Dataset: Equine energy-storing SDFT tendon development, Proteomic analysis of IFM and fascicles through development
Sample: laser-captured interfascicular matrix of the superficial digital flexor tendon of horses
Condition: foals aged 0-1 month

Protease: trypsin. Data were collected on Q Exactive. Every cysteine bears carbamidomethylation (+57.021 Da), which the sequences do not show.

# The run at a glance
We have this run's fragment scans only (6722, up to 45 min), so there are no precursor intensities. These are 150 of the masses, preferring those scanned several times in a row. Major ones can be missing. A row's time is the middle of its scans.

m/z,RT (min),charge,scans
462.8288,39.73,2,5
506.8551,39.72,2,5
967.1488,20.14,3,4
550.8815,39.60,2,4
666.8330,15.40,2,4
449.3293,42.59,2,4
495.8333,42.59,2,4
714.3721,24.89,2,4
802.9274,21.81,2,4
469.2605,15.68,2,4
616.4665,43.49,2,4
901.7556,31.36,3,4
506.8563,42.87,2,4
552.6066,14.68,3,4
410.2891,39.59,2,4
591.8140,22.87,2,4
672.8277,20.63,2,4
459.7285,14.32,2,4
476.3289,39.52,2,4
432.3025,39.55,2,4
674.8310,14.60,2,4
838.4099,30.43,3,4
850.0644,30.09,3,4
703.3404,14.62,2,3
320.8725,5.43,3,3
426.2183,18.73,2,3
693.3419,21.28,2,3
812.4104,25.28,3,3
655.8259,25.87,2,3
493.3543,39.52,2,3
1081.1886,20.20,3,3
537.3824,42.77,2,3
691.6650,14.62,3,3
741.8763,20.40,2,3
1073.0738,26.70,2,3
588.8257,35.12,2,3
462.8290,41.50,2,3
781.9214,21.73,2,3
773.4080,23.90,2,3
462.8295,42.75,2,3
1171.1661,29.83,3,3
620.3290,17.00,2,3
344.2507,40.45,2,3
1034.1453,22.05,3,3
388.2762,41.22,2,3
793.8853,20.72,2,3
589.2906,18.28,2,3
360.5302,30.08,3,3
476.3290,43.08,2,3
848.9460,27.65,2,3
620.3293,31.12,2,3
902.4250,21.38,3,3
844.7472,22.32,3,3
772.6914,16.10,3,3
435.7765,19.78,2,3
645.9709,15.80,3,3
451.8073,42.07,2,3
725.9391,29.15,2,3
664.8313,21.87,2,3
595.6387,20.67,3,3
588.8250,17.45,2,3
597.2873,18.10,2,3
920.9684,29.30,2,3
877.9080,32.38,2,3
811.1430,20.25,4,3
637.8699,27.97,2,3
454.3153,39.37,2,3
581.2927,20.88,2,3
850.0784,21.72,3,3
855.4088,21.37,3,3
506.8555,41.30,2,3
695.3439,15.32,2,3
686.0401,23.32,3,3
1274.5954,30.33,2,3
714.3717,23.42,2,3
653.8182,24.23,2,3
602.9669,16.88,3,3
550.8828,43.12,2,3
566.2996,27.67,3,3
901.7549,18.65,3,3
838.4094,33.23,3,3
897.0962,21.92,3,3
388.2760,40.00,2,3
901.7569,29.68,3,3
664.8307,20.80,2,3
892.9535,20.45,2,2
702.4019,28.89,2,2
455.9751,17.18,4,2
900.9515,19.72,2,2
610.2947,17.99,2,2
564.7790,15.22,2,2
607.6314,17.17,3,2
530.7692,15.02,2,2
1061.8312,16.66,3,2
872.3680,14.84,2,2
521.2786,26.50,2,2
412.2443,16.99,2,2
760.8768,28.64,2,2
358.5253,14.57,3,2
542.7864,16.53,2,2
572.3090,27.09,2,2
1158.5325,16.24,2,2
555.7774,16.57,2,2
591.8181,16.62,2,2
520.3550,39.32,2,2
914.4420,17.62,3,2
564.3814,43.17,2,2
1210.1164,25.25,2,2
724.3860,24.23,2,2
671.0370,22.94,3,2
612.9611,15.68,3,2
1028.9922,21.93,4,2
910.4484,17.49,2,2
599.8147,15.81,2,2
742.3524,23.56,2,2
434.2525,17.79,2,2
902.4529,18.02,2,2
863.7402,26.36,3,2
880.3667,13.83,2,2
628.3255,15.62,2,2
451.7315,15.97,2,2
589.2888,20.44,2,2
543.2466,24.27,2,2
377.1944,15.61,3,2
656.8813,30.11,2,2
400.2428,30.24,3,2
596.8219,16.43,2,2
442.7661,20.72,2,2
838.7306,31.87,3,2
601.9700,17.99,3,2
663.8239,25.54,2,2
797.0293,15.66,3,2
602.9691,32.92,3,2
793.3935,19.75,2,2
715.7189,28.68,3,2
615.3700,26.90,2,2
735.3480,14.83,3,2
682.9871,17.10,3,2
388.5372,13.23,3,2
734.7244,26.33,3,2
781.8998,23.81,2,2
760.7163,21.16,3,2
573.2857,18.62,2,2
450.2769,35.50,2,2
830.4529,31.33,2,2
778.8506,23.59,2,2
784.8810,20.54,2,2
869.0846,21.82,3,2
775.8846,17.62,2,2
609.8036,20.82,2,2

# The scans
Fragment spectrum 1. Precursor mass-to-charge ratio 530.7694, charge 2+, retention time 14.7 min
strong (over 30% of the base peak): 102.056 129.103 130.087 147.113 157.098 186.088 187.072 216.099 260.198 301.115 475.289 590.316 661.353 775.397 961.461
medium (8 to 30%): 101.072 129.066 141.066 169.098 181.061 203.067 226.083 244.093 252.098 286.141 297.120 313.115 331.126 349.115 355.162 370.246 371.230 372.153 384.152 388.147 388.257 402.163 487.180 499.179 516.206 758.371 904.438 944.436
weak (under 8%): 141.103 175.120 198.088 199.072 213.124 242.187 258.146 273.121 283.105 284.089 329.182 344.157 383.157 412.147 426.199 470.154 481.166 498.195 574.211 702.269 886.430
Candidate: VGENADSQIK
Match probability: 99%
Ion assignments: y1 = 147.113, y2 = 260.198, y3 = 388.257, y4 = 475.289, y5 = 590.316, y6 = 661.353, y7 = 775.397, y8 = 904.438, y9 = 961.461, b2 = 157.098, b3 = 286.141, y1-NH3 = 130.087, y2-H2O = 242.187, y3-H2O = 370.246, y3-NH3 = 371.230, y7-NH3 = 758.371, y8-H2O = 886.430, y9-NH3 = 944.436, b4-NH3 = 383.157, a2 = 129.103, a3 = 258.146, internal-NA = 186.088, internal-GE = 187.072, internal-SQ-H2O = 198.088, internal-DS = 203.067, internal-SQ = 216.099, internal-EN-H2O = 226.083, internal-EN = 244.093, internal-GEN-H2O = 283.105, internal-GEN = 301.115, internal-DSQ-H2O = 313.115, internal-SQI = 329.182, internal-DSQ = 331.126, internal-GENA = 372.153, internal-NADS = 388.147, internal-ADSQ = 402.163, Imm-Q = 101.072, Imm-E = 102.056

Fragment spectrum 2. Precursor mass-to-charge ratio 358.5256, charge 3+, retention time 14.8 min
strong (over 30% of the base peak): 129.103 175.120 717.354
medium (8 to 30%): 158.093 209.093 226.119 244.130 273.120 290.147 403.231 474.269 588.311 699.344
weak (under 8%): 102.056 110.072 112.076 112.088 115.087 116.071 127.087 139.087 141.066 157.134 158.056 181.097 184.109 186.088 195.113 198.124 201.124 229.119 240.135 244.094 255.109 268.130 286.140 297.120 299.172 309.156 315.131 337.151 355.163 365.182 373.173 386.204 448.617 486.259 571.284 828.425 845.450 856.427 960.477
Candidate: LDKENAIDR
Match probability: 70%
Not ruled out: LDKENALDR (confidence 25%)
Leucine and isoleucine cannot be told apart here.
Ion assignments (first sequence): y1 = 175.120, y2 = 290.147, y3 = 403.231, y4 = 474.269, y5 = 588.311, y6 = 717.354, y7 = 845.450, y8 = 960.477, b2 = 229.119, b4 = 486.259, y1-NH3 = 158.093, y2-NH3 = 273.120, y3-NH3 = 386.204, y5-NH3 = 571.284, y6-H2O = 699.344, y7-NH3 = 828.425, a2 = 201.124, internal-NA = 186.088, internal-EN = 244.094, internal-DK = 244.130, internal-ENA-H2O = 297.120, internal-NAI = 299.172, internal-ENA = 315.131, internal-DKE-H2O = 355.163, internal-DKE = 373.173, Imm-E = 102.056, Imm-R-NH3 = 112.088

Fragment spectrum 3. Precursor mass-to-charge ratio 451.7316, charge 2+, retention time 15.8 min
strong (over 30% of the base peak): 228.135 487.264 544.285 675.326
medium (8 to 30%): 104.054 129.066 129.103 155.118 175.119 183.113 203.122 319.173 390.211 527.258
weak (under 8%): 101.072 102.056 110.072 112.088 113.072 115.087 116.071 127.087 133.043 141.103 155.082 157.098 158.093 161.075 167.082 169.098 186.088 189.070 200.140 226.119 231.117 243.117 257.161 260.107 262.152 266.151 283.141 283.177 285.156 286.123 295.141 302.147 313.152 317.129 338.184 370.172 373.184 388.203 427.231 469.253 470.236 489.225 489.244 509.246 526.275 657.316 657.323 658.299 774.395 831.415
Candidate: AGVMGPAGSR
Match probability: 99%
Ion assignments: y1 = 175.119, y2 = 262.152, y3 = 319.173, y4 = 390.211, y5 = 487.264, y6 = 544.285, y7 = 675.326, y8 = 774.395, y9 = 831.415, b2 = 129.066, b3 = 228.135, y1-NH3 = 158.093, y3-NH3 = 302.147, y4-NH3 = 373.184, y5-H2O = 469.253, y5-NH3 = 470.236, y6-H2O = 526.275, y6-NH3 = 527.258, y7-H2O = 657.316, y7-NH3 = 658.299, a2 = 101.072, a3 = 200.140, internal-GP-CO = 127.087, internal-GV-CO = 129.103, internal-PA-CO = 141.103, internal-GP = 155.082, internal-GV = 157.098, internal-MG-CO = 161.075, internal-PA = 169.098, internal-MG = 189.070, internal-VM-CO = 203.122, internal-GPA = 226.119, internal-VM = 231.117, internal-GPAG = 283.141, internal-MGP = 286.123, internal-PAGS = 313.152, Imm-M = 104.054, Imm-R-NH3 = 112.088

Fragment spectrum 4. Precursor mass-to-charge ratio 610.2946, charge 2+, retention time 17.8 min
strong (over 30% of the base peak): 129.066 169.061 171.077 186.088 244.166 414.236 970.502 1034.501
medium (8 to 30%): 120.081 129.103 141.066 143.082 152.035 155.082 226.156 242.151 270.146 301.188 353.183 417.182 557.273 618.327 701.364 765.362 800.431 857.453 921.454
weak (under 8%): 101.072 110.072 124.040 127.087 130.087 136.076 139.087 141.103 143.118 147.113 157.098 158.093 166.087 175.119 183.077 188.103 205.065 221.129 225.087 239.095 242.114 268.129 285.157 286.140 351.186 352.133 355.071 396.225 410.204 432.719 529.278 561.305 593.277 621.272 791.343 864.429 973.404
Candidate: GQP[+15.9949]GVM[+15.9949]GFP[+15.9949]GPK
Match probability: 90%
Ion assignments: y1 = 147.113, y2 = 244.166, y3 = 301.188, y4 = 414.236, y5 = 561.305, y6 = 618.327, y7 = 765.362, y8 = 864.429, y8^2+ = 432.719, y9 = 921.454, y10 = 1034.501, b2 = 186.088, y1-H2O = 129.103, y1-NH3 = 130.087, y2-H2O = 226.156, y4-H2O = 396.225, y7-CH4SO = 701.364, y8-CH4SO = 800.431, y9-CH4SO = 857.453, y10-CH4SO = 970.502, b2-NH3 = 169.061, a2 = 158.093, internal-GP-CO = 127.087, internal-P[+15.9949]G-CO = 143.082, internal-GP = 155.082, internal-GV = 157.098, internal-P[+15.9949]G = 171.077, internal-M[+15.9949]G = 205.065, internal-QP[+15.9949] = 242.114, internal-P[+15.9949]GP = 268.129, internal-P[+15.9949]GV = 270.146, internal-M[+15.9949]GF = 352.133, internal-P[+15.9949]GVM[+15.9949] = 417.182, internal-P[+15.9949]GVM[+15.9949]GF = 621.272, Imm-Q = 101.072, Imm-F = 120.081

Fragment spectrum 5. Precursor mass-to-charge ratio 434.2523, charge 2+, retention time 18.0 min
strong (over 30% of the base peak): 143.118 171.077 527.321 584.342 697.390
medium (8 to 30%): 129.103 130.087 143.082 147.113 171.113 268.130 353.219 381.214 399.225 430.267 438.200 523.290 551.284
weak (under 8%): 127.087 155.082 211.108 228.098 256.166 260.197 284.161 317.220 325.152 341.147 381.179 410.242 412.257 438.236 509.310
Candidate: GLP[+15.9949]GPIGP[+15.9949]K
Match probability: 75%
Ion assignments: y1 = 147.113, y4 = 430.267, y5 = 527.321, y6 = 584.342, y7 = 697.390, b2 = 171.113, b3 = 284.161, b5 = 438.236, y1-H2O = 129.103, y1-NH3 = 130.087, y4-H2O = 412.257, a2 = 143.118, a3 = 256.166, a5 = 410.242, internal-GP-CO = 127.087, internal-P[+15.9949]G-CO = 143.082, internal-GP = 155.082, internal-P[+15.9949]G = 171.077, internal-P[+15.9949]GP = 268.130, internal-LP[+15.9949]GP = 381.214, internal-P[+15.9949]GPIGP[+15.9949] = 551.284

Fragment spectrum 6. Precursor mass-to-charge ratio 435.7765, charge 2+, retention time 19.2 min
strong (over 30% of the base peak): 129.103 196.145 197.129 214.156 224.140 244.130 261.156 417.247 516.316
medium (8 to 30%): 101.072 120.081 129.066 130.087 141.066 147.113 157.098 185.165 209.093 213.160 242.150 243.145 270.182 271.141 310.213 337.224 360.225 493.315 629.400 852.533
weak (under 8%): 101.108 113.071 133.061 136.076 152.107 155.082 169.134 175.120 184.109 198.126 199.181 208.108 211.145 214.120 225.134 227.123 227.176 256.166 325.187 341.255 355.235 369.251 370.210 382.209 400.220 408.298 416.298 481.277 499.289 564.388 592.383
Candidate: QLIVGVNK
Match probability: 99%
Ion assignments: y1 = 147.113, y2 = 261.156, y3 = 360.225, y4 = 417.247, y5 = 516.316, y6 = 629.400, b2 = 242.150, b3 = 355.235, y1-H2O = 129.103, y1-NH3 = 130.087, y2-H2O = 243.145, y2-NH3 = 244.130, y4-NH3 = 400.220, y5-NH3 = 499.289, b2-H2O = 224.140, b3-H2O = 337.224, b5-H2O = 493.315, b6-H2O = 592.383, a1 = 101.072, a2 = 214.156, internal-VG = 157.098, internal-IV-CO = 185.165, internal-LI-CO = 199.181, internal-IV = 213.160, internal-VN = 214.120, internal-LI = 227.176, internal-VGV = 256.166, internal-IVG = 270.182, internal-GVN = 271.141, internal-IVGV = 369.251, internal-VGVN = 370.210, Imm-K = 101.108

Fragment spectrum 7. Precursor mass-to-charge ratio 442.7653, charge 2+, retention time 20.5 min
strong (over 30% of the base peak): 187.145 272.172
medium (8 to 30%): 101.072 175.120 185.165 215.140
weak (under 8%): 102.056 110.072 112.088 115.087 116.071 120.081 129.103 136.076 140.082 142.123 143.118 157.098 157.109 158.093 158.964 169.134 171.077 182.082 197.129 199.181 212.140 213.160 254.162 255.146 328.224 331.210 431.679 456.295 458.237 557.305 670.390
Candidate: TLLVADPR
Match probability: 99%
Ion assignments: y1 = 175.120, y2 = 272.172, y4 = 458.237, y5 = 557.305, y6 = 670.390, b2 = 215.140, b3 = 328.224, y1-H2O = 157.109, y1-NH3 = 158.093, y2-H2O = 254.162, y2-NH3 = 255.146, b2-H2O = 197.129, a2 = 187.145, internal-LV-CO = 185.165, internal-LV = 213.160, Imm-R-NH3 = 112.088

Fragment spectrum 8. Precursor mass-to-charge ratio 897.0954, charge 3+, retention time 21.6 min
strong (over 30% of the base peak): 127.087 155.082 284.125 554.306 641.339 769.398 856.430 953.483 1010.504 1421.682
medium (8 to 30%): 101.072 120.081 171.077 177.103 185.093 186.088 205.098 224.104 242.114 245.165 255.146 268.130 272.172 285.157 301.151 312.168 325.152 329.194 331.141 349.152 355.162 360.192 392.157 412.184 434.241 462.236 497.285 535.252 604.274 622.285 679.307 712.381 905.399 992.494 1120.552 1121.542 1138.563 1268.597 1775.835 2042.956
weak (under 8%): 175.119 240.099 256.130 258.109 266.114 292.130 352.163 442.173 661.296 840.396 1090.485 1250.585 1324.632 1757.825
Candidate: GFSGLQGPP[+15.9949]GPP[+15.9949]GSPGEQGPSGASGPAGPR
Match probability: 55%
Ion assignments: y1 = 175.119, y2 = 272.172, y3 = 329.194, y5 = 497.285, y6 = 554.306, y7 = 641.339, y8 = 712.381, y9 = 769.398, y10 = 856.430, y11 = 953.483, y12 = 1010.504, y13 = 1138.563, y15 = 1324.632, y16 = 1421.682, y20 = 1775.835, y23 = 2042.956, b2 = 205.098, b3 = 292.130, b4 = 349.152, b5 = 462.236, b14 = 1268.597, y2-NH3 = 255.146, y3-NH3 = 312.168, y12-H2O = 992.494, y13-H2O = 1120.552, y13-NH3 = 1121.542, y20-H2O = 1757.825, b4-H2O = 331.141, b9-NH3 = 840.396, b14-H2O = 1250.585, a2 = 177.103, a5 = 434.241, internal-GP-CO = 127.087, internal-GP = 155.082, internal-P[+15.9949]G = 171.077, internal-SP = 185.093, internal-QG = 186.088, internal-GSP-H2O = 224.104, internal-EQ-H2O = 240.099, internal-GSP = 242.114, internal-EQ = 258.109, internal-PGE-H2O = 266.114, internal-GPP[+15.9949] = 268.130, internal-PGE = 284.125, internal-GPP[+15.9949]G = 325.152, internal-PP[+15.9949]GS = 355.162, internal-PGEQ = 412.184, internal-PP[+15.9949]GPP[+15.9949]G = 535.252, Imm-Q = 101.072, Imm-F = 120.081

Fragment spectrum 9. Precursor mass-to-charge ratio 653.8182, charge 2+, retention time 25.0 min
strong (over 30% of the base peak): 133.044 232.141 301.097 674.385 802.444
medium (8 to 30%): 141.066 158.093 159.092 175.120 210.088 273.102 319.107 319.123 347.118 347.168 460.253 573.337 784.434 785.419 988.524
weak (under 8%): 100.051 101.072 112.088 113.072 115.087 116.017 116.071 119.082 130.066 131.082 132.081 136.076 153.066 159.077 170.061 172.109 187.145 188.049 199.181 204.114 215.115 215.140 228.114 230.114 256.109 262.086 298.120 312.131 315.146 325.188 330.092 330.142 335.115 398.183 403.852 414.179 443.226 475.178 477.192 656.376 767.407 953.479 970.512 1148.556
Candidate: GTCWQTIIDGR
Match probability: 99%
Ion assignments: y1 = 175.120, y2 = 232.141, y3 = 347.168, y4 = 460.253, y5 = 573.337, y6 = 674.385, y7 = 802.444, y8 = 988.524, y9 = 1148.556, b2 = 159.077, b3 = 319.107, y1-NH3 = 158.093, y2-NH3 = 215.115, y3-NH3 = 330.142, y4-NH3 = 443.226, y6-H2O = 656.376, y7-H2O = 784.434, y7-NH3 = 785.419, y8-H2O = 970.512, b2-H2O = 141.066, b3-H2O = 301.097, a2 = 131.082, internal-TI-CO = 187.145, internal-TI = 215.140, internal-QT = 230.114, internal-TC = 262.086, internal-WQ = 315.146, internal-CW-CO = 319.123, internal-CW = 347.118, internal-CWQ = 475.178, Imm-Q = 101.072, Imm-R-NH3 = 112.088, Imm-C(cam) = 133.044, Imm-W = 159.092

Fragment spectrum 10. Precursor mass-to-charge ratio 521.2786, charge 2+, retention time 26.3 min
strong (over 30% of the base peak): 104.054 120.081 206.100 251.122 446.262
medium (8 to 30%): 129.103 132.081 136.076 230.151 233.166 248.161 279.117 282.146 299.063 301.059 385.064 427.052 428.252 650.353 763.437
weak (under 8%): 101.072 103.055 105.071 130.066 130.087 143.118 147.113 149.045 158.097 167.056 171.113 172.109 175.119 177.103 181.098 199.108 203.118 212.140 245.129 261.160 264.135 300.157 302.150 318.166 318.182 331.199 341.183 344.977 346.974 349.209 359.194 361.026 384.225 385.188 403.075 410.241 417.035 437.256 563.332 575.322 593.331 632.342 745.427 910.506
Candidate: MFLGFPTTK
Match probability: 99%
Ion assignments: y1 = 147.113, y2 = 248.161, y3 = 349.209, y4 = 446.262, y5 = 593.331, y6 = 650.353, y7 = 763.437, y8 = 910.506, b2 = 279.117, y1-H2O = 129.103, y1-NH3 = 130.087, y2-H2O = 230.151, y3-H2O = 331.199, y4-H2O = 428.252, y5-H2O = 575.322, y6-H2O = 632.342, y7-H2O = 745.427, a2 = 251.122, internal-LG-CO = 143.118, internal-LG = 171.113, internal-PT-H2O = 181.098, internal-PT = 199.108, internal-FL-CO = 233.166, internal-FP = 245.129, internal-FL = 261.160, internal-PTT-H2O = 282.146, internal-PTT = 300.157, internal-GFP = 302.150, internal-FLG = 318.182, Imm-M = 104.054, Imm-F = 120.081

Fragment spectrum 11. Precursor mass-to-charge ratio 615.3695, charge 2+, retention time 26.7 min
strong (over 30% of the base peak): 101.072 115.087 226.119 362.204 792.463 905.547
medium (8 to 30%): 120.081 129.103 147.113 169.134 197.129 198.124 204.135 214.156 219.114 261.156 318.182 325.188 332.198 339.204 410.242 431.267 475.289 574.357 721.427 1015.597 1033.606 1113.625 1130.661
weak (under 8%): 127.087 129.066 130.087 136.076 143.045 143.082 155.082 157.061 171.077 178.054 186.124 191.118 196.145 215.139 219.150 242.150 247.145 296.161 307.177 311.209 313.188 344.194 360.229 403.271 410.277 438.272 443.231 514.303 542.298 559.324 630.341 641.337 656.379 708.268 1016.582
Candidate: VPQIAFVITGGK
Match probability: 99%
Ion assignments: y1 = 147.113, y2 = 204.135, y3 = 261.156, y4 = 362.204, y5 = 475.289, y6 = 574.357, y7 = 721.427, y8 = 792.463, y9 = 905.547, y10 = 1033.606, y11 = 1130.661, b2 = 197.129, b3 = 325.188, b4 = 438.272, b6 = 656.379, y1-H2O = 129.103, y1-NH3 = 130.087, y2-H2O = 186.124, y4-H2O = 344.194, y10-H2O = 1015.597, y10-NH3 = 1016.582, y11-NH3 = 1113.625, b3-H2O = 307.177, a2 = 169.134, a4 = 410.277, internal-AF-CO = 191.118, internal-PQ-CO = 198.124, internal-QI-CO = 214.156, internal-IT = 215.139, internal-AF = 219.114, internal-FV-CO = 219.150, internal-PQ = 226.119, internal-QI = 242.150, internal-FV = 247.145, internal-QIA = 313.188, internal-AFV = 318.182, internal-IAF = 332.198, internal-PQI = 339.204, internal-FVI = 360.229, internal-PQIA = 410.242, internal-IAFV = 431.267, Imm-Q = 101.072, Imm-F = 120.081

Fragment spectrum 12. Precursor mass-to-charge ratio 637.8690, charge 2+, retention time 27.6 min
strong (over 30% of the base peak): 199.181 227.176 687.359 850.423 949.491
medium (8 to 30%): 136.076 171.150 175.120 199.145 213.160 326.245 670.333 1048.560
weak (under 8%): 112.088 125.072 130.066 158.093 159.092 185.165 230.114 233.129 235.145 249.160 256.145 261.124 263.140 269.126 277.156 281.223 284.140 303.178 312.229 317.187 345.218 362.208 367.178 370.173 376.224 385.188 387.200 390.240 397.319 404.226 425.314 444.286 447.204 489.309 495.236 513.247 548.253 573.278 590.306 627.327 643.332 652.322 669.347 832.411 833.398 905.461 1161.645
Candidate: LLVVYPWTQR
Match probability: 99%
Ion assignments: y1 = 175.120, y2 = 303.178, y3 = 404.226, y4 = 590.306, y5 = 687.359, y6 = 850.423, y7 = 949.491, y8 = 1048.560, y9 = 1161.645, b2 = 227.176, b3 = 326.245, b4 = 425.314, y1-NH3 = 158.093, y3-NH3 = 387.200, y4-NH3 = 573.278, y5-H2O = 669.347, y5-NH3 = 670.333, y6-H2O = 832.411, y6-NH3 = 833.398, a2 = 199.181, a4 = 397.319, internal-VV-CO = 171.150, internal-LV-CO = 185.165, internal-VV = 199.145, internal-LV = 213.160, internal-TQ = 230.114, internal-YP-CO = 233.129, internal-VY-CO = 235.145, internal-PW-CO = 256.145, internal-YP = 261.124, internal-VY = 263.140, internal-PW = 284.140, internal-LVV = 312.229, internal-VVY = 362.208, internal-PWT-H2O = 367.178, internal-PWT = 385.188, internal-YPW = 447.204, internal-PWTQ = 513.247, internal-YPWT = 548.253, Imm-R-NH3 = 112.088, Imm-Y = 136.076, Imm-W = 159.092

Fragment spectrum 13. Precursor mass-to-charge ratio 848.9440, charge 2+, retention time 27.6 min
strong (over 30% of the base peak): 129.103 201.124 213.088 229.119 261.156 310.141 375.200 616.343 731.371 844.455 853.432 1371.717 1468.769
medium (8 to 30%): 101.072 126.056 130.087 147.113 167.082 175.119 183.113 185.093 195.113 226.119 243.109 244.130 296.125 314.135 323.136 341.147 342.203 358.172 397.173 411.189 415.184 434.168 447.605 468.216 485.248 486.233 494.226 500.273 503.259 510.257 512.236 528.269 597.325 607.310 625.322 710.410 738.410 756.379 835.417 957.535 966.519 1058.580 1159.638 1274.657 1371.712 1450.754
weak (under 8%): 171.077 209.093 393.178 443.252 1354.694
Candidate: DLPPDTTLLDLQNNK
Match probability: 99%
Ion assignments: y1 = 147.113, y2 = 261.156, y3 = 375.200, y4 = 503.259, y5 = 616.343, y6 = 731.371, y7 = 844.455, y8 = 957.535, y9 = 1058.580, y10 = 1159.638, y11 = 1274.657, y12 = 1371.712, y13 = 1468.769, b2 = 229.119, b8 = 853.432, b9 = 966.519, y1-H2O = 129.103, y1-NH3 = 130.087, y2-NH3 = 244.130, y3-NH3 = 358.172, y4-H2O = 485.248, y4-NH3 = 486.233, y12-NH3 = 1354.694, y13-H2O = 1450.754, b8-H2O = 835.417, a2 = 201.124, internal-PD-CO = 185.093, internal-PP = 195.113, internal-PD = 213.088, internal-QN = 243.109, internal-PDT-H2O = 296.125, internal-PPD = 310.141, internal-PDT = 314.135, internal-LLD = 342.203, internal-PPDT = 411.189, internal-PDTT = 415.184, internal-TLLD = 443.252, internal-PPDTT = 512.236, internal-PDTTL = 528.269, internal-PPDTTL = 625.322, Imm-Q = 101.072

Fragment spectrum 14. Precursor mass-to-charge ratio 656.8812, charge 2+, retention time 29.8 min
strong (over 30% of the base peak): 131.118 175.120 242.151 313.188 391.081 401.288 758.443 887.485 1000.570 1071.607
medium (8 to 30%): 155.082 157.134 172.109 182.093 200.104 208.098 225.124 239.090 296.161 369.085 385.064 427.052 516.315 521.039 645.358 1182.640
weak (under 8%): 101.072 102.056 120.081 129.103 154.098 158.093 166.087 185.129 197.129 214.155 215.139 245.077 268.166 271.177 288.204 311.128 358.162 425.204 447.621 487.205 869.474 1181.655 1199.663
Candidate: IQAIELEDLLR
Match probability: 99%
Ion assignments: y1 = 175.120, y2 = 288.204, y3 = 401.288, y4 = 516.315, y5 = 645.358, y6 = 758.443, y7 = 887.485, y8 = 1000.570, y9 = 1071.607, y10 = 1199.663, b2 = 242.151, b3 = 313.188, y1-NH3 = 158.093, y2-NH3 = 271.177, y7-H2O = 869.474, y10-H2O = 1181.655, y10-NH3 = 1182.640, b2-NH3 = 225.124, b3-NH3 = 296.161, a2 = 214.155, internal-AI-CO = 157.134, internal-QA-CO = 172.109, internal-AI = 185.129, internal-QA = 200.104, internal-ED = 245.077, internal-LED = 358.162, internal-ELED = 487.205, Imm-Q = 101.072, Imm-E = 102.056

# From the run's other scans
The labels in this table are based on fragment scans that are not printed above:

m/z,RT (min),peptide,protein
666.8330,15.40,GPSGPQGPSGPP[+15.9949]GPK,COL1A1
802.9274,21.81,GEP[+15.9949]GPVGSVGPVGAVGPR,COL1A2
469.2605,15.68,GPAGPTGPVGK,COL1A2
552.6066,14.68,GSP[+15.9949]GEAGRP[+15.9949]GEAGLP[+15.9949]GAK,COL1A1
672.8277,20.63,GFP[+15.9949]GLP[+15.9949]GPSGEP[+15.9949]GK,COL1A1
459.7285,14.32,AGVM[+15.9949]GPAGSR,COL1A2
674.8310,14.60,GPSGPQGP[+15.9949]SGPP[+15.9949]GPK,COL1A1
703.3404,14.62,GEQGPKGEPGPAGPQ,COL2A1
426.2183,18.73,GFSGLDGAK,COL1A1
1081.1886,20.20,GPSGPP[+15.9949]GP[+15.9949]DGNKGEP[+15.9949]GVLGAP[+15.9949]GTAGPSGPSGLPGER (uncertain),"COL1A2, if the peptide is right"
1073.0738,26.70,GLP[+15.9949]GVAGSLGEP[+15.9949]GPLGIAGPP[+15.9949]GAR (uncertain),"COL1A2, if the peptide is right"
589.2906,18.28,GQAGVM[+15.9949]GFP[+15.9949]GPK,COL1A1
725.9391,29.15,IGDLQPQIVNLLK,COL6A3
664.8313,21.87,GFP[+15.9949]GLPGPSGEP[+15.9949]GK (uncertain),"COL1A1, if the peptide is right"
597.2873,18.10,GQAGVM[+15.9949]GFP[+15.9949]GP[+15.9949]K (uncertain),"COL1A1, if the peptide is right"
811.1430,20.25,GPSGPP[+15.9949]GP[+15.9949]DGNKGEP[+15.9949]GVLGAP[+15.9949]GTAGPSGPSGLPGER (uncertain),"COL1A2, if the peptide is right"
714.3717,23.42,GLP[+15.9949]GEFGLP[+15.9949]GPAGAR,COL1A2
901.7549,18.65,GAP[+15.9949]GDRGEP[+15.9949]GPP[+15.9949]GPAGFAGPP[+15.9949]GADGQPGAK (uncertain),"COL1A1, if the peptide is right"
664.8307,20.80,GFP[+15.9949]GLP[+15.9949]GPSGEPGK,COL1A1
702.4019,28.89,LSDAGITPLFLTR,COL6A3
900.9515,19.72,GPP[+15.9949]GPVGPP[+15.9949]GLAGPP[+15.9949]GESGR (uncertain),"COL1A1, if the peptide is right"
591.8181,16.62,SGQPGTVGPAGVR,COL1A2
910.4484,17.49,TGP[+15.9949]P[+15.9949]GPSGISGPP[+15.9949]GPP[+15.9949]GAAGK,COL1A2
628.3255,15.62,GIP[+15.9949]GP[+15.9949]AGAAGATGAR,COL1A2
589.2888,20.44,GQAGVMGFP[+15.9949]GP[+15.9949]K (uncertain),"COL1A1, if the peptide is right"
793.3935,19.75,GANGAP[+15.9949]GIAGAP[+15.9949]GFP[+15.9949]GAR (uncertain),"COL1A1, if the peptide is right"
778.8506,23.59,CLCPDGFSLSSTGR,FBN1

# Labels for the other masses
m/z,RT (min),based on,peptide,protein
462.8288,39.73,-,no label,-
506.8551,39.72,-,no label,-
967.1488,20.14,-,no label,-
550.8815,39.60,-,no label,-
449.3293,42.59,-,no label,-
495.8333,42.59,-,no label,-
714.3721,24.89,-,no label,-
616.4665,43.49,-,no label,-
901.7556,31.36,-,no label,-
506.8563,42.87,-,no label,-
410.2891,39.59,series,"likely an ethoxylated polymer, one of a series 44.026 Da apart in neutral mass",-
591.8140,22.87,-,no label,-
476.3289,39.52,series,"likely an ethoxylated polymer, one of a series 44.026 Da apart in neutral mass",-
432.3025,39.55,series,"likely an ethoxylated polymer, one of a series 44.026 Da apart in neutral mass",-
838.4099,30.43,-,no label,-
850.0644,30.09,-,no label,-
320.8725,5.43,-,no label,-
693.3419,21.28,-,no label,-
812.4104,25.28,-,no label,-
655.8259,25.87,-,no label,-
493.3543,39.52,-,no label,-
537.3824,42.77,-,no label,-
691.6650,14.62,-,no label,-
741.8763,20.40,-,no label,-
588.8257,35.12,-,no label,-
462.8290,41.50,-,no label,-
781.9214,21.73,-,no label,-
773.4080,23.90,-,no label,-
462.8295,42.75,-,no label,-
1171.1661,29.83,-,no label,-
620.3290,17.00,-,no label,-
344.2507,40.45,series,"likely an ethoxylated polymer, one of a series 44.026 Da apart in neutral mass",-
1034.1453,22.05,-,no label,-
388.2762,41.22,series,"likely an ethoxylated polymer, one of a series 44.026 Da apart in neutral mass",-
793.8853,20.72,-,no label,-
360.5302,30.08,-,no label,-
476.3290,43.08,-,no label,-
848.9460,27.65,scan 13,DLPPDTTLLDLQNNK,DCN
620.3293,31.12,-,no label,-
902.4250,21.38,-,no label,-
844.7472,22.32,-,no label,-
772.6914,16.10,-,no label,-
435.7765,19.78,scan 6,QLIVGVNK,EEF1A1 (or a close relative)
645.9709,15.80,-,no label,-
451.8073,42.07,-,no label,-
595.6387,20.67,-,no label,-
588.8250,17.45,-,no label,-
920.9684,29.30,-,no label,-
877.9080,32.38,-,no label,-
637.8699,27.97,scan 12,LLVVYPWTQR,HBB (or a close relative)
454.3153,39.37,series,"likely an ethoxylated polymer, one of a series 44.026 Da apart in neutral mass",-
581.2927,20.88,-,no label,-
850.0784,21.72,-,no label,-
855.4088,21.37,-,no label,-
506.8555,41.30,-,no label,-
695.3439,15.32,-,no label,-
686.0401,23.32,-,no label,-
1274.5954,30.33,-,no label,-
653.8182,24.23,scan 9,GTCWQTIIDGR,FBN1
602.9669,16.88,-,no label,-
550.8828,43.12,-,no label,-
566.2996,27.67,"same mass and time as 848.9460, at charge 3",DLPPDTTLLDLQNNK,DCN
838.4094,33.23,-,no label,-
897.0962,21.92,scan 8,GFSGLQGPP[+15.9949]GPP[+15.9949]GSPGEQGPSGASGPAGPR (uncertain),"COL1A1, if the peptide is right"
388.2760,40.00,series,"likely an ethoxylated polymer, one of a series 44.026 Da apart in neutral mass",-
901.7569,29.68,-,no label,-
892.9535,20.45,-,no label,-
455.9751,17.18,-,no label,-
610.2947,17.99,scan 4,GQP[+15.9949]GVM[+15.9949]GFP[+15.9949]GPK,COL3A1
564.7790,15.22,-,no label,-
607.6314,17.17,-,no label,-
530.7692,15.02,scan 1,VGENADSQIK,Histone H1.0 (A0A9L0T469)
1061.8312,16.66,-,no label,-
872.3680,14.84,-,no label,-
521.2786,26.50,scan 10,MFLGFPTTK,HBA (or a close relative)
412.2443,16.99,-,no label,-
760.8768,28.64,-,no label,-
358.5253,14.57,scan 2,LDKENAIDR (I or L uncertain),TPM2
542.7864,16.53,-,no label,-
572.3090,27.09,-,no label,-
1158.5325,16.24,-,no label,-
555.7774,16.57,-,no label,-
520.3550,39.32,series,"likely an ethoxylated polymer, one of a series 44.026 Da apart in neutral mass",-
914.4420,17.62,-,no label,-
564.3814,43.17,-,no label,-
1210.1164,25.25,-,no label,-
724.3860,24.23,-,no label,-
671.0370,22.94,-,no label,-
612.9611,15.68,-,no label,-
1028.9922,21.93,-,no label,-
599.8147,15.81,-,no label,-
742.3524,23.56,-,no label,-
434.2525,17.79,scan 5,GLP[+15.9949]GPIGP[+15.9949]K (uncertain),"COL8A1, if the peptide is right"
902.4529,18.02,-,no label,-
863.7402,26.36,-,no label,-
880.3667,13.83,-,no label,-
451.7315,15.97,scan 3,AGVMGPAGSR,COL1A2
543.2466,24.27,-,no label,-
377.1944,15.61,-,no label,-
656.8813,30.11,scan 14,IQAIELEDLLR,BGN
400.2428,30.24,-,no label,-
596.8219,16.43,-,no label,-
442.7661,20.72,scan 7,TLLVADPR,RPS16
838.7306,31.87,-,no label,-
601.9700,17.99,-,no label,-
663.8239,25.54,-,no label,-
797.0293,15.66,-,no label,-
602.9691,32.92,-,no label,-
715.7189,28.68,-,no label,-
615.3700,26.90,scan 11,VPQIAFVITGGK,COL6A3
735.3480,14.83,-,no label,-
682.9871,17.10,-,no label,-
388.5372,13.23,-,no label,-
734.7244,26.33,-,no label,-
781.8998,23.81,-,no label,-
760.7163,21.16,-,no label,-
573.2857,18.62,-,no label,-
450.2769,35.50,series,"likely an ethoxylated polymer, one of a series 44.026 Da apart in neutral mass",-
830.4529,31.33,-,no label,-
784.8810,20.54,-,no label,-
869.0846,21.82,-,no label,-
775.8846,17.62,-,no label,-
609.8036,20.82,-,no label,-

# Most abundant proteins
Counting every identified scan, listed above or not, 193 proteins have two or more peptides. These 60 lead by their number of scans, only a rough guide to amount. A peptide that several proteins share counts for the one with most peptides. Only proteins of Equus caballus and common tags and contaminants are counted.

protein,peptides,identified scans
"Collagen type I alpha 1 chain (COL1A1, A0A9L0RB71)",50,187
"Collagen alpha-3(VI) chain (COL6A3, A0A5F5PTP6)",74,96
"Collagen type I alpha 2 chain (COL1A2, F6RTI8)",48,93
"Collagen type III alpha 1 chain (COL3A1, A0A9L0T3T3)",42,75
"Fibrillin-1 (FBN1, F7CKI7)",59,65
"Collagen alpha-1(XIV) chain (COL14A1, A0A9L0RD15)",39,57
"Vimentin (VIM, F7B5C4)",37,51
"Actin, cytoplasmic 1 (ACTB, P60708)",24,46
"AHNAK nucleoprotein (AHNAK, A0A3Q2HJF2)",44,44
"Filamin A (FLNA, F7BH02)",39,40
"Collagen alpha-1(XII) chain (COL12A1, A0A3Q2HPX3)",35,39
"Prelamin-A/C (LMNA, A0A9L0R6R8)",32,38
"Myosin-9 (MYH9, F6X485)",32,37
"Albumin (ALB, P35747)",31,36
"Annexin (ANXA2, A0A9L0RJG1)",19,27
"Plectin (PLEC, A0A9L0RSR0)",23,23
"Collagen alpha-2(VI) chain (COL6A2, A0A9L0T114)",21,23
"Basement membrane-specific heparan sulfate proteoglycan core protein (HSPG2, F7DMY7)",21,22
"Collagen alpha-1(VI) chain (COL6A1, A0A3Q2KM06)",13,19
"Hemoglobin subunit beta (HBB, P02062)",10,19
"F-actin cross-linking protein (ACTN4, A0A3Q2I5S8)",18,18
"Serotransferrin (TF, P27425)",17,18
"Keratin, type II cytoskeletal 1 (KRT1, P04264, Homo sapiens), a common contaminant",17,18
"Vinculin (VCL, A0A9L0RX02)",14,14
"Keratin, type I cytoskeletal 10 (KRT10, P13645, Homo sapiens), a common contaminant",13,14
"Laminin subunit gamma-1 (LAMC1, F7CV04)",13,14
"Tubulin beta chain (TUBB, A0A3Q2HLJ4)",12,14
"Histone H2B (H2AC8, A0A9L0R2L2)",8,14
"Tropomyosin alpha-4 chain (TPM4, P02561)",13,13
"Spectrin alpha chain, non-erythrocytic 1 (SPTAN1, F6UPM7)",13,13
"Keratin, type I cytoskeletal 9 (KRT9, P35527, Homo sapiens), a common contaminant",9,13
"Fibulin-5 (FBLN5, A0A3Q2HNH8)",9,13
"Laminin subunit beta 2 (LAMB2, F7BK38)",12,12
"Myosin-11 (MYH11, A0A9L0S090)",12,12
"Decorin (DCN, O46542)",10,12
"Heat shock protein family A (Hsp70) member 1B (HSPA1B, A0A9L0T578)",10,12
Uncharacterized protein (F7ANC9),9,12
"Transgelin (SIDT2, A0A5F5PZ70)",9,12
"Hemoglobin subunit alpha (HBA, P01958)",7,12
"Fibromodulin (FMOD, A2Q126)",7,12
"Collagen type V alpha 2 chain (COL5A2, A0A9L0RVK7)",9,10
"Moesin (MSN, A0A3Q2HM18)",9,10
"Unconventional myosin-Ic (MYO1C, A0A9L0TIM7)",9,10
"Caveolae associated protein 1 (CAVIN1, F7CS30)",7,10
Histone H4 (A0A9L0RSJ9),6,10
"Keratin, type II cytoskeletal 2 epidermal (KRT2, P35908, Homo sapiens), a common contaminant",9,9
"Annexin (ANXA5, A0A3Q2I5B6)",9,9
"Proline and arginine rich end leucine rich repeat protein (PRELP, A0A5F5PMQ1)",7,9
"ATP synthase subunit alpha (ATP5F1A, F6XUJ2)",8,8
"Serpin family F member 1 (SERPINF1, A0A9L0TIY3)",8,8
"Biglycan (BGN, O46403)",7,8
"Annexin A1 (ANXA1, Q8HZM6)",7,8
"Nidogen-1 (NID1, F6XH19)",7,8
"Elongation factor 1-alpha 1 (EEF1A1, A2Q0Z0)",6,8
Galectin (A0A9L0RP68),6,8
"Purine nucleoside phosphorylase (LOC100072592, F7AZD1)",6,8
"Gelsolin (GSN, Q28372)",5,8
"Heat shock protein HSP 90-alpha (HSP90AA1, Q9GKX7)",7,7
"Fibronectin (FN1, Q28377)",7,7
"Spectrin beta chain (SPTBN1, F6UM00)",7,7